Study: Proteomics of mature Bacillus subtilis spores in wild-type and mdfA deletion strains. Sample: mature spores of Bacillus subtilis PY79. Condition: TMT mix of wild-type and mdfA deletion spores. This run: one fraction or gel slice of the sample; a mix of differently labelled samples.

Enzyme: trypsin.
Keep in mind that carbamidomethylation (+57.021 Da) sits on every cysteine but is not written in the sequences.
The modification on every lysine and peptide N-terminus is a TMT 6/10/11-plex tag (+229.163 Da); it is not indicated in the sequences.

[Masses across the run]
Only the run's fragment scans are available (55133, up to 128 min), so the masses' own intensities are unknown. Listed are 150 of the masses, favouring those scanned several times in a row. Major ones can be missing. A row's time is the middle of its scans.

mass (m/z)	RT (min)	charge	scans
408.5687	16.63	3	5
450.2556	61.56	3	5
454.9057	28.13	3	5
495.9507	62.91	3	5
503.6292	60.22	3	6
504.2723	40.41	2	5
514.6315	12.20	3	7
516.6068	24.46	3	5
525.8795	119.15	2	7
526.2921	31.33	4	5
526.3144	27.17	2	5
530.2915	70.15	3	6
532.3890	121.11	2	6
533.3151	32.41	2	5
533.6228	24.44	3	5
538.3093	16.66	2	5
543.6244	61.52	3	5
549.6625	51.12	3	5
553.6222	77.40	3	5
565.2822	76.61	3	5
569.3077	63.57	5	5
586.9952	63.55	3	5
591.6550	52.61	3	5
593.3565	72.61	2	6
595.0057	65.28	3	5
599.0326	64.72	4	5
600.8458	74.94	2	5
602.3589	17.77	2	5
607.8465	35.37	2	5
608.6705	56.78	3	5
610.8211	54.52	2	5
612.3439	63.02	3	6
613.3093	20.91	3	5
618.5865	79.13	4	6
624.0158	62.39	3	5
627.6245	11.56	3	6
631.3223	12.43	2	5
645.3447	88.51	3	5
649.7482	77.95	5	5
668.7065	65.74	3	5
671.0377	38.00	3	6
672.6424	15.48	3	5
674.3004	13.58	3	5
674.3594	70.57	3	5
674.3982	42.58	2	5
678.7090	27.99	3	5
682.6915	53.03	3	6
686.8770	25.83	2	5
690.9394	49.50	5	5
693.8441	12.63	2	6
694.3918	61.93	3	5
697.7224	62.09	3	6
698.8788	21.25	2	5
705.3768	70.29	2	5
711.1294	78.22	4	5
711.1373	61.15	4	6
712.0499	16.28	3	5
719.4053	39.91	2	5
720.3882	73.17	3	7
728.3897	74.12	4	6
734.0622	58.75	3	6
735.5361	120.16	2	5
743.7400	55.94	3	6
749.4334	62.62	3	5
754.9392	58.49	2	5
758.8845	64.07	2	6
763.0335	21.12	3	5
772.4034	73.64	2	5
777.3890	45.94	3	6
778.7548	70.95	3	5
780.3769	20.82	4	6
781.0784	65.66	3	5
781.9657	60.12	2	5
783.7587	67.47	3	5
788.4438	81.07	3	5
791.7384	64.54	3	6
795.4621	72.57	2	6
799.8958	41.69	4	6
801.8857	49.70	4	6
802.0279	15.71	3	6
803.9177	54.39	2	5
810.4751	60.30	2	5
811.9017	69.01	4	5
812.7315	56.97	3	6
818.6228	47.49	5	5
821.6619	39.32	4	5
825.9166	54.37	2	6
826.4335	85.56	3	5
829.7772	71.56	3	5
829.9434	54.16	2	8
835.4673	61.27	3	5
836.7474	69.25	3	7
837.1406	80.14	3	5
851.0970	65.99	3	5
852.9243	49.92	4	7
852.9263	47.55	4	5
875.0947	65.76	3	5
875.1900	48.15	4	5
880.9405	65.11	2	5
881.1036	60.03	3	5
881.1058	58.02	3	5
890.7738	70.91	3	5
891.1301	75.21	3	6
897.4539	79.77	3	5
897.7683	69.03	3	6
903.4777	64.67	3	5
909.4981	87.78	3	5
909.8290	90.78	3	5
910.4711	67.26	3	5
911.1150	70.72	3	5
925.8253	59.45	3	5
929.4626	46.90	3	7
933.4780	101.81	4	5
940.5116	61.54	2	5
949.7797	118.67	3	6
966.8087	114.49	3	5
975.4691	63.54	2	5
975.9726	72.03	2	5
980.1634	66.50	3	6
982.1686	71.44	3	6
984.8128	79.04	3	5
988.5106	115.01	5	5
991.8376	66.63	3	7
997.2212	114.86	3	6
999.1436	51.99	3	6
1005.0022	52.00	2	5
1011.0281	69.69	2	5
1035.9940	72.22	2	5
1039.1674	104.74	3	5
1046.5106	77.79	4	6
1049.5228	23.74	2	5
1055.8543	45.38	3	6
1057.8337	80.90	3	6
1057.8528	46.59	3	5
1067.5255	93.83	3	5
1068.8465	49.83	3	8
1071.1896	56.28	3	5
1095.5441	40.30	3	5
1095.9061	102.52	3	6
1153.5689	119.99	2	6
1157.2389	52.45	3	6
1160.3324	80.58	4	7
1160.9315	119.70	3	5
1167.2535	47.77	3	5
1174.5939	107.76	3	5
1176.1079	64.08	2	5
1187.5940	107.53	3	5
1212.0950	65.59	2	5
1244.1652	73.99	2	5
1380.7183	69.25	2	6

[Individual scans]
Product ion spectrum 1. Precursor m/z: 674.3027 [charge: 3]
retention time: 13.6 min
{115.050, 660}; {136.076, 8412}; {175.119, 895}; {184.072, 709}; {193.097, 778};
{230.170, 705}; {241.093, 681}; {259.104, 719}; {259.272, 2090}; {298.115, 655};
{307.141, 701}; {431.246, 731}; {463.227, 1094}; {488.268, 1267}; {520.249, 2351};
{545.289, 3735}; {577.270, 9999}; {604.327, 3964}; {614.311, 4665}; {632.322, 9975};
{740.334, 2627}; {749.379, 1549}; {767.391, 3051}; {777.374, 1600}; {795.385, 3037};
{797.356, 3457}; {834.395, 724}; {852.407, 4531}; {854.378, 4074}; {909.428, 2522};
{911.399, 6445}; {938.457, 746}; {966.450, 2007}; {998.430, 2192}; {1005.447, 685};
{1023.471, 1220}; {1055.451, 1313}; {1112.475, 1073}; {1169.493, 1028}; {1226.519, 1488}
What each peak is: y1 +R 175.12, y5 463.23, y6 +G 520.25, y7 +G 577.27, y8 +Y 740.33, y9 +G 797.36, y10 +G 854.38, y11 +G 911.40, y12 +S 998.43, y13 +G 1055.45, y14 +G 1112.48, y15 +G 1169.49, y16 +G 1226.52, b3 +GGS 431.25, b4 +G 488.27, b5 +G 545.29, b6 +S 632.32, b7 +Y 795.39, b8 +G 852.41, b9 +G 909.43, b10 +G 966.45, b11 +G 1023.47, b6-H2O 614.31, b7-H2O 777.37, b8-H2O 834.40, a6 604.33, a7 767.39, a10 938.46, internal-GG 115.05, internal-GSGG 259.10, imm Y 136.08, whole tag 230.17
Sequence: GGSGGSYGGGGSGGGYGGGSGSR [0.99]

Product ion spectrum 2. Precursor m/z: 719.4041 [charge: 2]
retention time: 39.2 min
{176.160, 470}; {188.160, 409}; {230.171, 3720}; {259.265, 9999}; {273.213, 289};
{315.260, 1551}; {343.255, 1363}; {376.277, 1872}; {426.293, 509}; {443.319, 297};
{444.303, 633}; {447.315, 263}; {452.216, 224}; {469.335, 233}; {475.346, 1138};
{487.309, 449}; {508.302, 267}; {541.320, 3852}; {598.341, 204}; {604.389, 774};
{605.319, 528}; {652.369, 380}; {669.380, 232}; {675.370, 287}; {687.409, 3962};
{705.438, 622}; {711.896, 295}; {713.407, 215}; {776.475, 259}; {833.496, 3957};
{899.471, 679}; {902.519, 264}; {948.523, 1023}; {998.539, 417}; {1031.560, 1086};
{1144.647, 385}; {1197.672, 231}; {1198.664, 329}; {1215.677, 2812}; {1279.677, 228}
What each peak is: y1 +K 376.28, y2 +V 475.35, y3 +E 604.39, y4 +T 705.44, y5 +A 776.48, y6 +G 833.50, y7 +D 948.52, b1 +L 343.26, b3 +M[+15.9949]D 605.32, y8-CH4SO 1031.56, b2-CH4SO 426.29, b3-CH4SO 541.32, b4-CH4SO 598.34, b5-CH4SO 669.38, b7-CH4SO 899.47, b8-CH4SO 998.54, a1 315.26, precursor-CH4SO++ 687.41, whole tag 230.17
Sequence: LM[+15.9949]DGATEVK [0.99]

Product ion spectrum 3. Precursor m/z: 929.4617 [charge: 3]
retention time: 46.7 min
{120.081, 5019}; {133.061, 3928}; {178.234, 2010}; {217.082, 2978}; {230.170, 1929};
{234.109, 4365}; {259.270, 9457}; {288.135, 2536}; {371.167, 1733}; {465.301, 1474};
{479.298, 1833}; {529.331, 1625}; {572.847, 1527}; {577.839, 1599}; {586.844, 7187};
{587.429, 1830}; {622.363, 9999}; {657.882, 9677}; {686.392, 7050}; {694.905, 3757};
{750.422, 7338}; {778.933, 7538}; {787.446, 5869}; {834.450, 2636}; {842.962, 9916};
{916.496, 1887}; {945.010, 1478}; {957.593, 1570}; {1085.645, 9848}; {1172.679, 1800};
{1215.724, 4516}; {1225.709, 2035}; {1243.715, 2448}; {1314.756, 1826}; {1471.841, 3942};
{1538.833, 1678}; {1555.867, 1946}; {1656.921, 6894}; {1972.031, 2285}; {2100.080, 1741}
What each peak is: y1 +N 133.06, y2 +T 234.11, b1 +K 587.43, b4 +QNQ 957.59, b4++ 479.30, b5 +Q 1085.65, b6 +S 1172.68, b6++ 586.84, b7 +A 1243.72, b7++ 622.36, b8 +A 1314.76, b8++ 657.88, b9++ +G 686.39, b10++ +Q 750.42, b11++ +G 778.93, b12++ +Q 842.96, b13++ +F 916.50, b14++ +G 945.01, y2-NH3 217.08, b6-H2O++ 577.84, b7-H2O 1225.71, b12-NH3++ 834.45, b15-H2O 1972.03, a7 1215.72, internal-QNQ 371.17, imm F 120.08, whole tag 230.17
Sequence: KQNQQSAAGQGQFGTEFASETN [0.99]

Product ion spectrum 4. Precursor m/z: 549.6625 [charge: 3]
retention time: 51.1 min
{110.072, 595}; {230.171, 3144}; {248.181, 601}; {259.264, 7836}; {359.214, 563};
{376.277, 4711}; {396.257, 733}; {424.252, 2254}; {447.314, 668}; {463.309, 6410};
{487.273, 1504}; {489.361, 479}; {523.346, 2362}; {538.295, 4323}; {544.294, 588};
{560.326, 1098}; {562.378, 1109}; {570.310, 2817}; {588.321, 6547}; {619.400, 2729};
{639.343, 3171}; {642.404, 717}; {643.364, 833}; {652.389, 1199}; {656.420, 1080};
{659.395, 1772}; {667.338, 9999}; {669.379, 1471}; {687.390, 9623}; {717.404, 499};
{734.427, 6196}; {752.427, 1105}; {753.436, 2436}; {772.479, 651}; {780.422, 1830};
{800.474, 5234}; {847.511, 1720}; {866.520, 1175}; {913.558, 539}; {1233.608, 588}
What each peak is: y1 +K 376.28, y2 +S 463.31, y3 +V 562.38, y4 +G 619.40, y5 +N[+0.9840] 734.43, y6 +I 847.51, b1 +E 359.21, b2 +Q 487.27, b3 +T 588.32, b4 +V 687.39, b5 +I 800.47, b6 +I 913.56, y5-NH3 717.40, b3-H2O 570.31, b4-H2O 669.38, a3 560.33, a4 659.40, a5 772.48, whole tag 230.17
Sequence: EQTVIIN[+0.9840]GVSK [0.99]

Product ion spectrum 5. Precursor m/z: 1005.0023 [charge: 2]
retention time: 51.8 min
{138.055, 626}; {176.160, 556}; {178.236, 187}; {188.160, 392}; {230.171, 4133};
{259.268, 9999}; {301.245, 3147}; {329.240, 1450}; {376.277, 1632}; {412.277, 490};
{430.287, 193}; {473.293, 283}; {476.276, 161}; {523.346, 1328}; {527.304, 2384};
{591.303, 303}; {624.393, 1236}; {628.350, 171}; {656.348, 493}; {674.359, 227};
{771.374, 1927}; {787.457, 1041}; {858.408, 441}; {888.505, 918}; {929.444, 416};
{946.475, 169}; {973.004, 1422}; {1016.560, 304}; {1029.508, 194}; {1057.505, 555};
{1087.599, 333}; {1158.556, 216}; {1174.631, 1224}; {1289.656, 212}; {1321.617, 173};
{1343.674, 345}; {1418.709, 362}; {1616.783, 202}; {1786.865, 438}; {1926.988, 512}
What each peak is: y1 +K 376.28, y2 +F 523.35, y3 +T 624.39, y4 +Y 787.46, y5 +T 888.51, y6 +Q 1016.56, y7 +A 1087.60, y8 +S 1174.63, y9 +N[+0.9840] 1289.66, y10 +E 1418.71, b1 +V 329.24, b2 +M[+15.9949] 476.28, b3 +D 591.30, b2-CH4SO 412.28, b3-CH4SO 527.30, b4-CH4SO 656.35, b5-CH4SO 771.37, b6-CH4SO 858.41, b7-CH4SO 929.44, b8-CH4SO 1057.51, b9-CH4SO 1158.56, b10-CH4SO 1321.62, a1 301.25, precursor-CH4SO++ 973.00, whole tag 230.17
Sequence: VM[+15.9949]DEN[+0.9840]SAQTYTFK [0.99]

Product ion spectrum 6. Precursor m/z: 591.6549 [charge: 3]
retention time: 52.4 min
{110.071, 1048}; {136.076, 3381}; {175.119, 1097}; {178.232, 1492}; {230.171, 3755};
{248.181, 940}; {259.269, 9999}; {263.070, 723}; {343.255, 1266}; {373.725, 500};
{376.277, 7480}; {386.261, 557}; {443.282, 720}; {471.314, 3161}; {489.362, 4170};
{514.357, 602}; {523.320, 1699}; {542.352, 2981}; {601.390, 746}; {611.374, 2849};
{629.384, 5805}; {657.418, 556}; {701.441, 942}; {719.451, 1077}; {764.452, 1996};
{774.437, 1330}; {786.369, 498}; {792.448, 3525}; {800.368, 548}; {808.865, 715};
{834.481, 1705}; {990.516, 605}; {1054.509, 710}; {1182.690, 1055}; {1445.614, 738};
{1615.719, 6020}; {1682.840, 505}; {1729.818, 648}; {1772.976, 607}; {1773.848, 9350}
What each peak is: y1 +K 376.28, y2 +L 489.36, y4 +ET 719.45, y5 +D 834.48, b1 +L 343.26, b2 +Q 471.31, b3 +A 542.35, b4 +S 629.38, b5 +Y 792.45, b7 +M[+15.9949]D 1054.51, y4-H2O 701.44, b4-H2O 611.37, b5-H2O 774.44, b7-CH4SO 990.52, a3 514.36, a4 601.39, a5 764.45, internal-M[+15.9949]D 263.07, imm Y 136.08, whole tag 230.17
Sequence: LQASYM[+15.9949]DETLK [0.99]

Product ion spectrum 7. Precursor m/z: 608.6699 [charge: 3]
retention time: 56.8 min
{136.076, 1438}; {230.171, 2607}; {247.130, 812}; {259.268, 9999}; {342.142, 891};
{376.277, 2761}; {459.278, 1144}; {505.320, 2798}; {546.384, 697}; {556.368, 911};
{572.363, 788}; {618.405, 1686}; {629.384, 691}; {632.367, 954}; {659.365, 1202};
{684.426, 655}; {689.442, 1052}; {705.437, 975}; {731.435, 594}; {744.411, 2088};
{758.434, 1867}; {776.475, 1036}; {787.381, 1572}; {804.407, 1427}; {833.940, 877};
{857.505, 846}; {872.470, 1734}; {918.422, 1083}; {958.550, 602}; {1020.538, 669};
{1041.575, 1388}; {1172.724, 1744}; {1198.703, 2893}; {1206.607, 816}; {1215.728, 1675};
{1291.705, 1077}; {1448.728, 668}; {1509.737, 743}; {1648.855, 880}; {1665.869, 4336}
What each peak is: y1 +K 376.28, y2 +E 505.32, y3 +L 618.41, y4 +S 705.44, y5 +A 776.48, b5 804.41, b9 1206.61, b11 +LE 1448.73, b5-NH3 787.38, b6-NH3 918.42, whole tag 230.17
Sequence: STDRDMIASLEK [0.99]
Apparently also in the isolation window: TQLGDQYTALEK, charge 3, m/z 609.01; its peaks: b2 459.28, b3 572.36, b4 629.38, y4 689.44, b5 744.41, b6 872.47

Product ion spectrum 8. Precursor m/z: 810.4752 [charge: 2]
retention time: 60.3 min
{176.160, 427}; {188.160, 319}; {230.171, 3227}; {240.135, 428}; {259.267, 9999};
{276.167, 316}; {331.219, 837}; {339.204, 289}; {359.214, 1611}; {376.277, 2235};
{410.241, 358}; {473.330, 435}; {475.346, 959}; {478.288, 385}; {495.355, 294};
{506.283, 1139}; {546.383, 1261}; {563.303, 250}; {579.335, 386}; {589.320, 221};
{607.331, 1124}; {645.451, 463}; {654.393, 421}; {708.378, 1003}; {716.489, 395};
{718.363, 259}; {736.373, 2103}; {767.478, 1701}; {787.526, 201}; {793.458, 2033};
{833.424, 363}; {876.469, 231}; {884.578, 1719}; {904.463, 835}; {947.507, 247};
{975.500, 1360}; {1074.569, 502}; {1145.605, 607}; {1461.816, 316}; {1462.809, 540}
What each peak is: y1 +K 376.28, y2 +V 475.35, y3 +A 546.38, y4 +V 645.45, y5 +A 716.49, y6 +A 787.53, y7 +P 884.58, b1 +E 359.21, b2 +F 506.28, b3 +T 607.33, b4 +E 736.37, b5 +P 833.42, b6 +A 904.46, b7 +A 975.50, b8 +V 1074.57, b9 +A 1145.61, b3-H2O 589.32, b4-H2O 718.36, a1 331.22, a2 478.29, a3 579.34, a4 708.38, a6 876.47, a7 947.51, internal-PAA 240.14, internal-PAAV 339.20, internal-PAAVA 410.24, whole tag 230.17
Sequence: EFTEPAAVAVK [0.99]

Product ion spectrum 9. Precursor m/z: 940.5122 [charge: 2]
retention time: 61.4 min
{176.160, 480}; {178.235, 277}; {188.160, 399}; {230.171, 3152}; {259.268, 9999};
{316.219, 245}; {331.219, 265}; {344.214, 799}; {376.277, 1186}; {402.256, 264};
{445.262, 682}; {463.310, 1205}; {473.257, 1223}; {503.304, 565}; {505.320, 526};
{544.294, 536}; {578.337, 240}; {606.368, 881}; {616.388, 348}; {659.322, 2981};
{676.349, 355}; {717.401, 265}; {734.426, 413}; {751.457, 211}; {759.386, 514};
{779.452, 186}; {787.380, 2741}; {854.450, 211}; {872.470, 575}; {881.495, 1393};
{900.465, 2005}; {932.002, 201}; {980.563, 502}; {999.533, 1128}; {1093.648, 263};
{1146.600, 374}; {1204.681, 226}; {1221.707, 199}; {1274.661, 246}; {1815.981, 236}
What each peak is: y1 +K 376.28, y2 +E 505.32, y3 +T 606.37, y4 +Q 734.43, y5 +F 881.50, y6 +V 980.56, y7 +L 1093.65, y8 +Q 1221.71, b1 +N 344.21, b2 +E 473.26, b3 +A 544.29, b4 +D 659.32, b5 +Q 787.38, b6 +L 900.47, b7 +V 999.53, b8 +F 1146.60, b9 +Q 1274.66, y4-NH3 717.40, y8-NH3 1204.68, a1 316.22, a2 445.26, a5 759.39, a6 872.47, precursor-NH3++ 932.00, whole tag 230.17
Sequence: NEADQLVFQTEK [0.99]

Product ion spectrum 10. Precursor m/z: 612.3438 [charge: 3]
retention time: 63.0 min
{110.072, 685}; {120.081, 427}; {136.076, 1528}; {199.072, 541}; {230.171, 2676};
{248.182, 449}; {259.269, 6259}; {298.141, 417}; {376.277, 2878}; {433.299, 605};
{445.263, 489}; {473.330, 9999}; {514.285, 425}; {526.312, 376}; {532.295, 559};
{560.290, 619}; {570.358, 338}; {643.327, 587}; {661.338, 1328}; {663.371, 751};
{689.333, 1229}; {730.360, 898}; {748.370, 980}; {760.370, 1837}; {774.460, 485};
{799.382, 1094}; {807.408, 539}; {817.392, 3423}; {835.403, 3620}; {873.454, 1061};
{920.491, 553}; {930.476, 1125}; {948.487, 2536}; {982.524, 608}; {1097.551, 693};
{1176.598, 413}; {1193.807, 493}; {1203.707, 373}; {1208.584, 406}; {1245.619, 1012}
What each peak is: y1 +K 376.28, y2 +P 473.33, y5 +DSV 774.46, b2 +NT 445.26, b3 +S 532.30, b4 +E 661.34, b5 +S 748.37, b6 +S 835.40, b7 +L 948.49, b9 +LD 1176.60, b3-H2O 514.29, b4-H2O 643.33, b5-H2O 730.36, b6-H2O 817.39, b7-H2O 930.48, b10-H2O 1245.62, a6 807.41, a7 920.49, whole tag 230.17
Sequence: NTSESSLLDSVPK [0.99]

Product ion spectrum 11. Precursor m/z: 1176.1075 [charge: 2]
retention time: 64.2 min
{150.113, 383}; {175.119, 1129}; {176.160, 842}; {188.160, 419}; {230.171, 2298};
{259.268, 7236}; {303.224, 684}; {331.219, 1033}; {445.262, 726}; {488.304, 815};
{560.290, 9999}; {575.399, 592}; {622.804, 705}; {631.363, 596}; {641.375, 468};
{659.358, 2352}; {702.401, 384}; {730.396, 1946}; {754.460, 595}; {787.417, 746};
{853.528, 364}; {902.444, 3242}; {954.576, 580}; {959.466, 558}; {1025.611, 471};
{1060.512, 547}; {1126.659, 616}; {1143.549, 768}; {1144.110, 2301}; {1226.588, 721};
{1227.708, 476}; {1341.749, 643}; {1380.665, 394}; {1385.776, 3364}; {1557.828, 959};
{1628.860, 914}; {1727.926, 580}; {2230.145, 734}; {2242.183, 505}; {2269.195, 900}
What each peak is: y1 +R 175.12, b1 +T 331.22, b2 +N 445.26, b3 +D 560.29, b4 +V 659.36, b5 +A 730.40, b6 +G 787.42, b7 +D 902.44, b8 +G 959.47, b9 +T 1060.51, y6-CH4SO 641.38, y7-CH4SO 754.46, y8-CH4SO 853.53, y9-CH4SO 954.58, y10-CH4SO 1025.61, y11-CH4SO 1126.66, y12-CH4SO 1227.71, y14-CH4SO 1385.78, y16-CH4SO 1557.83, y17-CH4SO 1628.86, y18-CH4SO 1727.93, b10-H2O 1143.55, a1 303.22, a4 631.36, a5 702.40, precursor-CH4SO++ 1144.11, whole tag 230.17
Sequence: TNDVAGDGTTTATVLAQAM[+15.9949]IR [0.99]

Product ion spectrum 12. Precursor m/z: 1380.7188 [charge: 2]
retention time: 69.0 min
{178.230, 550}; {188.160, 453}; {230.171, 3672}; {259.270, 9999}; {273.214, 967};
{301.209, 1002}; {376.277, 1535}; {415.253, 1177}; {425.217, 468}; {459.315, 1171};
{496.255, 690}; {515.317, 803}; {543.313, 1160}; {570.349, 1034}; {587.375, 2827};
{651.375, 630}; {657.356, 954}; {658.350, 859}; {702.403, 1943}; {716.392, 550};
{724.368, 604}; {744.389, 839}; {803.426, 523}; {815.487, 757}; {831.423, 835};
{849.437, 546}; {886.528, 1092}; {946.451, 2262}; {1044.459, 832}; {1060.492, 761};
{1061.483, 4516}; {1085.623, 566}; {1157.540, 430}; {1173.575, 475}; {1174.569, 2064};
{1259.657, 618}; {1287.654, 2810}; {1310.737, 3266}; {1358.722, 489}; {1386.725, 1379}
What each peak is: y1 +K 376.28, y3 +QM[+15.9949] 651.38, b1 +A 301.21, b2 +N 415.25, b3 +Q 543.31, b4 +N 657.36, b5 +S 744.39, b6 +S 831.42, b7 +N[+0.9840] 946.45, b8 +D 1061.48, b9 +L 1174.57, b10 +L 1287.65, b11 +V 1386.73, y2-CH4SO 459.32, y3-CH4SO 587.38, y4-CH4SO 702.40, y5-CH4SO 815.49, y6-CH4SO 886.53, y8-CH4SO 1085.62, y10-H2O 1259.66, y11-CH4SO 1310.74, b8-NH3 1044.46, b9-NH3 1157.54, a1 273.21, a3 515.32, a5 716.39, a6 803.43, a11 1358.72, internal-PGAAQ 425.22, internal-PGAAQA 496.26, whole tag 230.17
Sequence: ANQNSSN[+0.9840]DLLVPGAAQAIDQM[+15.9949]K [0.99]

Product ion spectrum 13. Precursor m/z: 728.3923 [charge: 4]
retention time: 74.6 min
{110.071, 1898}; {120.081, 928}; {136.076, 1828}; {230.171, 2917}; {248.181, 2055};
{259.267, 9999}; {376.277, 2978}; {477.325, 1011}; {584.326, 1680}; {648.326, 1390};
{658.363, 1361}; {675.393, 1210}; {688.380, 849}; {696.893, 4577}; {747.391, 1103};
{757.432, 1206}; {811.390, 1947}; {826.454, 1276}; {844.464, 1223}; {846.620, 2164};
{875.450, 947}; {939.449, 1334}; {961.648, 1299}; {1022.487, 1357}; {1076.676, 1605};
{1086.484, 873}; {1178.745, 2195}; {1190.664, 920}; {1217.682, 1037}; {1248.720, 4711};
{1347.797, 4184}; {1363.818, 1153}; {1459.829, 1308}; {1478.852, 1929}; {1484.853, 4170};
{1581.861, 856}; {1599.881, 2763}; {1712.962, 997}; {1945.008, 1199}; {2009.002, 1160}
What each peak is: y1 +K 376.28, y2 +T 477.33, b7 1217.68, b14 2009.00, whole tag 230.17
Sequence: SGLEKEDLQ[+0.9840]M[+15.9949]ESEGIVNVTK [0.45] or SGLEKEDLQM[+15.9949]ESEGIVN[+0.9840]VTK [0.25] or SGLEKEDLQM[+15.9949]ESEGIVNVTK isolated at M+1 [0.05] or other [0.25]

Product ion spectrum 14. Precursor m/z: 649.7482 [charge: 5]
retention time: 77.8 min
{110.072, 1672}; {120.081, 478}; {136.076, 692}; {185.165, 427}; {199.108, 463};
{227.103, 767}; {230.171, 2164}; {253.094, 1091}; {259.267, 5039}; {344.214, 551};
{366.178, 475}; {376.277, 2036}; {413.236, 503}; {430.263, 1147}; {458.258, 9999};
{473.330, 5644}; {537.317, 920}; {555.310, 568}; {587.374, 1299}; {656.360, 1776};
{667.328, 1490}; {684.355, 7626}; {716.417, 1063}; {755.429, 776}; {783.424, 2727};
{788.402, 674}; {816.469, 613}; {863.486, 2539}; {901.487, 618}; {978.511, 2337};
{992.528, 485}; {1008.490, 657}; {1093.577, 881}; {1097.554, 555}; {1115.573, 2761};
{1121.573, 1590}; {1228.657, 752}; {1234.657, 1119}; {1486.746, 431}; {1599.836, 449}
What each peak is: y1 +K 376.28, y2 +P 473.33, y3 +N 587.37, y4 +E 716.42, y5 +F 863.49, y6 +D 978.51, y7 +H 1115.57, y8 +I 1228.66, b2 +GG 344.21, b3 +N 458.26, b4 +P 555.31, b5 +E 684.36, b6 +V 783.42, y7-H2O 1097.55, b5-NH3 667.33, a3 430.26, a5 656.36, a6 755.43, internal-PE-CO 199.11, internal-PE 227.10, internal-HD 253.09, internal-IHD 366.18, imm H 110.07, imm F 120.08, imm Y 136.08, whole tag 230.17
Sequence: GGNPEVIEEGKN[+0.9840]GYIIHDFENPK [0.80] or GGNPEVIEEGKNGYIIHDFENPK isolated at M+1 [0.05] or other [0.15]

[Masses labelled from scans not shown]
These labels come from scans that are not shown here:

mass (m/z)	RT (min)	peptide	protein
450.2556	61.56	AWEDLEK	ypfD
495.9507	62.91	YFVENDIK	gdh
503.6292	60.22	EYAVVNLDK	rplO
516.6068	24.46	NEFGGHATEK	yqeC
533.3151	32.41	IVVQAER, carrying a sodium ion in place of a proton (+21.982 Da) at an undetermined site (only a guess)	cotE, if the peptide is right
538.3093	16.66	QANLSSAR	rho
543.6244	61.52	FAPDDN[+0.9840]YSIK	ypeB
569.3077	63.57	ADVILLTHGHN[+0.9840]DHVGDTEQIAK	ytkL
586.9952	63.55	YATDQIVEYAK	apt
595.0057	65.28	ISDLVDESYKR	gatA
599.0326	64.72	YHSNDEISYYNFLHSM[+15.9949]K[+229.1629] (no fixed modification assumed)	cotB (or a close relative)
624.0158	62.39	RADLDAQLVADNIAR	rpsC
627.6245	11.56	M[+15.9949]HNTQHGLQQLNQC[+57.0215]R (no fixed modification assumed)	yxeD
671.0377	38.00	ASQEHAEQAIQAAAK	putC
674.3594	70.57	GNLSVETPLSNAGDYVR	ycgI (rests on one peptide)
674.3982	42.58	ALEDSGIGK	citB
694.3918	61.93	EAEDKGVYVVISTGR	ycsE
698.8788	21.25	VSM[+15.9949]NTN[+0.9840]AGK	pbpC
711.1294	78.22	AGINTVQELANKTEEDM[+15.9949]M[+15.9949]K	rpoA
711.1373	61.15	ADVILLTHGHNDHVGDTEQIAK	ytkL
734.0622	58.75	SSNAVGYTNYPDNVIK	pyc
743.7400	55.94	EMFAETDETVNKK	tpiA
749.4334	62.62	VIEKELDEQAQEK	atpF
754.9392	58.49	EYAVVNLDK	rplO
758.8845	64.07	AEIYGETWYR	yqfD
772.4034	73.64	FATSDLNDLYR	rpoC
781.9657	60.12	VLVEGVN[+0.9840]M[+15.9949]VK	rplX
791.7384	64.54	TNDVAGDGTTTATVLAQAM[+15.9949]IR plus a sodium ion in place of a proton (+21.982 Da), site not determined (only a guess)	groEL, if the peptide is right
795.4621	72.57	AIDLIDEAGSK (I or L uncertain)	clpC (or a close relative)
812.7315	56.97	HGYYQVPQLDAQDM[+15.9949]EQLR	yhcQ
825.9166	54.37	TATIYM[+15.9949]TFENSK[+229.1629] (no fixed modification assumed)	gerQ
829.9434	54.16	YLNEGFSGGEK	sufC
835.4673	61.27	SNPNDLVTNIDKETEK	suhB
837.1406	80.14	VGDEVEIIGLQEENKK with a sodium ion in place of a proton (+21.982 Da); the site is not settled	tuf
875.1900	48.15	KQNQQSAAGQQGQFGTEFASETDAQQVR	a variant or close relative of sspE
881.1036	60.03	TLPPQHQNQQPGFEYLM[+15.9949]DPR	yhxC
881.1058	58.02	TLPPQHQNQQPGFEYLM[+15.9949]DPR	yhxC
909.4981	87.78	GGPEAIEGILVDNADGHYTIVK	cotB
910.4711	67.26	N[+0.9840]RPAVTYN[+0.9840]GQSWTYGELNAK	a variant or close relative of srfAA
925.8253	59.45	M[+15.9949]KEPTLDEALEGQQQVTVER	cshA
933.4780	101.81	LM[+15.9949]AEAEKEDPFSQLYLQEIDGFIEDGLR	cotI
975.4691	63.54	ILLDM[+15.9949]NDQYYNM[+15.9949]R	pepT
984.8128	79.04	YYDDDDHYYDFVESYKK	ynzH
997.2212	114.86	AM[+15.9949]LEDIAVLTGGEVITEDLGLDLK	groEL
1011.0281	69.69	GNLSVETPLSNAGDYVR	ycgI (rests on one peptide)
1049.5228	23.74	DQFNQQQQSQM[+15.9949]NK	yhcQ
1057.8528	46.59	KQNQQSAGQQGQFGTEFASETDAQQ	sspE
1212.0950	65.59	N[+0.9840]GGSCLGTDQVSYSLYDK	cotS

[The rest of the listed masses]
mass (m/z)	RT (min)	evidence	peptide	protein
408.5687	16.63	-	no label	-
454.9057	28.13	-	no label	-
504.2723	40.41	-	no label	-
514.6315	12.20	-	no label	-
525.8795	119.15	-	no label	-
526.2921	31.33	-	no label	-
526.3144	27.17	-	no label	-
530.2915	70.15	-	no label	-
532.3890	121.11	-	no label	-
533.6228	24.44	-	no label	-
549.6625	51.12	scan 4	EQTVIIN[+0.9840]GVSK	aspB
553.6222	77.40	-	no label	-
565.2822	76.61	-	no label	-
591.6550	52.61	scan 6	LQASYM[+15.9949]DETLK	accA
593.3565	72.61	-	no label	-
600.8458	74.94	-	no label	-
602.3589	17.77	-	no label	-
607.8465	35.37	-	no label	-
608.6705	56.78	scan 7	STDRDMIASLEK	pyk
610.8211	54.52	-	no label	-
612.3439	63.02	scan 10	NTSESSLLDSVPK	yabN
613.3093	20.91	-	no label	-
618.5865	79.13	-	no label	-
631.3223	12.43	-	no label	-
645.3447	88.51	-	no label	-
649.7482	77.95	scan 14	GGNPEVIEEGKN[+0.9840]GYIIHDFENPK (uncertain)	cotSA
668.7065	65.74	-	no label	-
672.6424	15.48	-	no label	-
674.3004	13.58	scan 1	GGSGGSYGGGGSGGGYGGGSGSR	KRT9 of Homo sapiens (or a close relative), a contaminant
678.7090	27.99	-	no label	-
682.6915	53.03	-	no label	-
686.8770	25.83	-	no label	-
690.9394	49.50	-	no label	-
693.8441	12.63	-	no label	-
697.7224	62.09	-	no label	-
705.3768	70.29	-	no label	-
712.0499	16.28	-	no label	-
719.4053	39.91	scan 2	LM[+15.9949]DGATEVK	icd
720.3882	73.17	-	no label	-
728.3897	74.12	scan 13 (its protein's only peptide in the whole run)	SGLEKEDLQ[+0.9840]M[+15.9949]ESEGIVNVTK (only a guess)	ymaD, if the peptide is right (rests on one peptide)
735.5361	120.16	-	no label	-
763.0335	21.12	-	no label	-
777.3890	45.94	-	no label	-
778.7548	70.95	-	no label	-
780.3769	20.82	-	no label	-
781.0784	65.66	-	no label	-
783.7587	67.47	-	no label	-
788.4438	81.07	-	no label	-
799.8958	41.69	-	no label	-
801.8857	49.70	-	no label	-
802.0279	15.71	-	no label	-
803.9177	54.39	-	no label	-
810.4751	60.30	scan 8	EFTEPAAVAVK	purH
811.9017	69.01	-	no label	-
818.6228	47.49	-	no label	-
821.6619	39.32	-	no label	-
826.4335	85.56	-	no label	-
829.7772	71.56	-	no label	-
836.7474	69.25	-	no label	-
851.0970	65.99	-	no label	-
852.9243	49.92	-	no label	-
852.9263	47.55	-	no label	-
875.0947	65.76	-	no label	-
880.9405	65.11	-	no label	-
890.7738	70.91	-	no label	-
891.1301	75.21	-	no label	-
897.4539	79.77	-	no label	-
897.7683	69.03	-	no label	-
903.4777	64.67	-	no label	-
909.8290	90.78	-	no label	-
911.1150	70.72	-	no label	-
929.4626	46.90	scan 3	KQNQQSAAGQGQFGTEFASETN	sspE
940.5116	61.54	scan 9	NEADQLVFQTEK	dnaK
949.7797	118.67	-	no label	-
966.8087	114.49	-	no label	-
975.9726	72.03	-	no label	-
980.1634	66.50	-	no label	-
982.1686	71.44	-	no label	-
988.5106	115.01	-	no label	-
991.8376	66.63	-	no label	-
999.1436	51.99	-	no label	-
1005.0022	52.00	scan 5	VM[+15.9949]DEN[+0.9840]SAQTYTFK	pdhD
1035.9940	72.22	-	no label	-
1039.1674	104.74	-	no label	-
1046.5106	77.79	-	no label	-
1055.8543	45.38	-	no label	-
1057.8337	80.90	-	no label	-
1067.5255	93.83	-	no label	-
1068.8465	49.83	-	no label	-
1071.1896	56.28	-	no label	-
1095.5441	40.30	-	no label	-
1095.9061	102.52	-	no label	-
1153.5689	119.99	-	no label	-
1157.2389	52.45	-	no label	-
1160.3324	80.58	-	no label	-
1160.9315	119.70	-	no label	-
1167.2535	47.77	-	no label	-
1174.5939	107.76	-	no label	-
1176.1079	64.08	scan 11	TNDVAGDGTTTATVLAQAM[+15.9949]IR	groEL
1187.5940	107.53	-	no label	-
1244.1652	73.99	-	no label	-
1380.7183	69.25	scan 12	ANQNSSN[+0.9840]DLLVPGAAQAIDQM[+15.9949]K	sspB

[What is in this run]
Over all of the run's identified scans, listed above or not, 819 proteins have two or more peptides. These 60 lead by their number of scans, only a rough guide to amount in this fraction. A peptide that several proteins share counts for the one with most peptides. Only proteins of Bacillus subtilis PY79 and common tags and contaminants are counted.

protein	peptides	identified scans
Small, acid-soluble spore protein gamma-type (sspE, P07784)	29	443
Chaperonin GroEL (groEL, P28598)	26	188
Elongation factor Tu (tuf, P33166)	21	131
DNA-directed RNA polymerase subunit beta (rpoB, P37870)	37	115
Phosphoglycerate kinase (pgk, P40924)	21	111
Glyceraldehyde-3-phosphate dehydrogenase 1 (gapA, P09124)	17	109
Protein CotJC (cotJC, Q45538)	5	108
Enolase (eno, P37869)	19	104
Chaperone protein DnaK (dnaK, P17820)	25	100
Spore coat protein F-like protein YhcQ (yhcQ, P54601)	9	96
Catalase X (katX, P94377)	26	91
Ribonuclease R (rnr, O32231)	26	90
Spore coat protein E (cotE, P14016)	16	90
Small ribosomal subunit protein bS1 homolog (ypfD, P38494)	18	89
Negative regulator of genetic competence ClpC/MecB (clpC, P37571)	25	88
Surfactin synthase subunit 2 (srfAB, Q04747)	42	84
DNA-directed RNA polymerase subunit beta' (rpoC, P37871)	26	84
Elongation factor G (fusA, P80868)	23	83
Spore coat protein SA (cotSA, P46915)	16	79
Spore coat protein S (cotS, P46914)	13	77
Spore coat protein B (cotB, P07789)	13	77
Dihydrolipoyl dehydrogenase (pdhD, P21880)	15	76
Pyruvate dehydrogenase E1 component subunit alpha (pdhA, P21881)	14	70
Elongation factor Ts (tsf, P80700)	14	68
Small, acid-soluble spore protein B (sspB, P04832)	8	65
Transketolase (tkt, P45694)	20	62
Pyruvate kinase (pyk, P80885)	16	61
Spore coat protein GerQ (gerQ, P39620)	6	61
Cortical fragment-lytic enzyme (sleL, P37531)	16	60
Pyruvate carboxylase (pyc, Q9KWU4)	16	60
Dihydrolipoyllysine-residue acetyltransferase component of pyruvate dehydrogenase complex (pdhC, P21883)	14	60
Probable spore germination lipoprotein YhcN (yhcN, P54598)	13	60
Uncharacterized spore protein YtfJ (ytfJ, O34806)	7	59
Glucose 1-dehydrogenase (gdh, P12310)	9	58
DNA-directed RNA polymerase subunit alpha (rpoA, P20429)	15	57
NAD-dependent malic enzyme 3 (malS, O34389)	15	56
Sporulation protein YpeB (ypeB, P38490)	13	56
DEAD-box ATP-dependent RNA helicase CshA (cshA, P96614)	15	55
ATP synthase subunit beta (atpD, P37809)	14	51
General stress protein 26 (ydaG, P80238)	9	50
Large ribosomal subunit protein bL21 (rplU, P26908)	2	50
Laccase (cotA, P07788)	10	48
Probable spore germination lipoprotein YlaJ (ylaJ, O07634)	7	47
Inosine-5'-monophosphate dehydrogenase (guaB, P21879)	15	45
Uncharacterized FAD-linked oxidoreductase YvdP (yvdP, O06997)	14	45
6-phosphogluconate dehydrogenase, NADP(+)-dependent, decarboxylating (gndA, P80859)	13	45
Uncharacterized zinc protease YmfH (ymfH, O31766)	10	45
Small ribosomal subunit protein uS4 (rpsD, P21466)	9	45
Polyribonucleotide nucleotidyltransferase (pnp, P50849)	18	44
Translation initiation factor IF-2 (infB, P17889)	16	44
Probable NADH-dependent butanol dehydrogenase 1 (yugJ, O05239)	7	43
Calcium-transporting ATPase (yloB, O34431)	16	42
NADH dehydrogenase-like protein YumB (yumB, O05267)	12	42
Small ribosomal subunit protein uS2 (rpsB, P21464)	10	42
Superoxide dismutase [Mn] (sodA, P54375)	10	42
Vegetative catalase (katA, P26901)	14	41
ATP-dependent Clp protease ATP-binding subunit ClpX (clpX, P50866)	12	41
Aspartate--tRNA(Asp/Asn) ligase (aspS, O32038)	13	40
Spore cortex-lytic enzyme (sleB, P50739)	10	39
Vegetative protein 296 (sufC, P80866)	7	39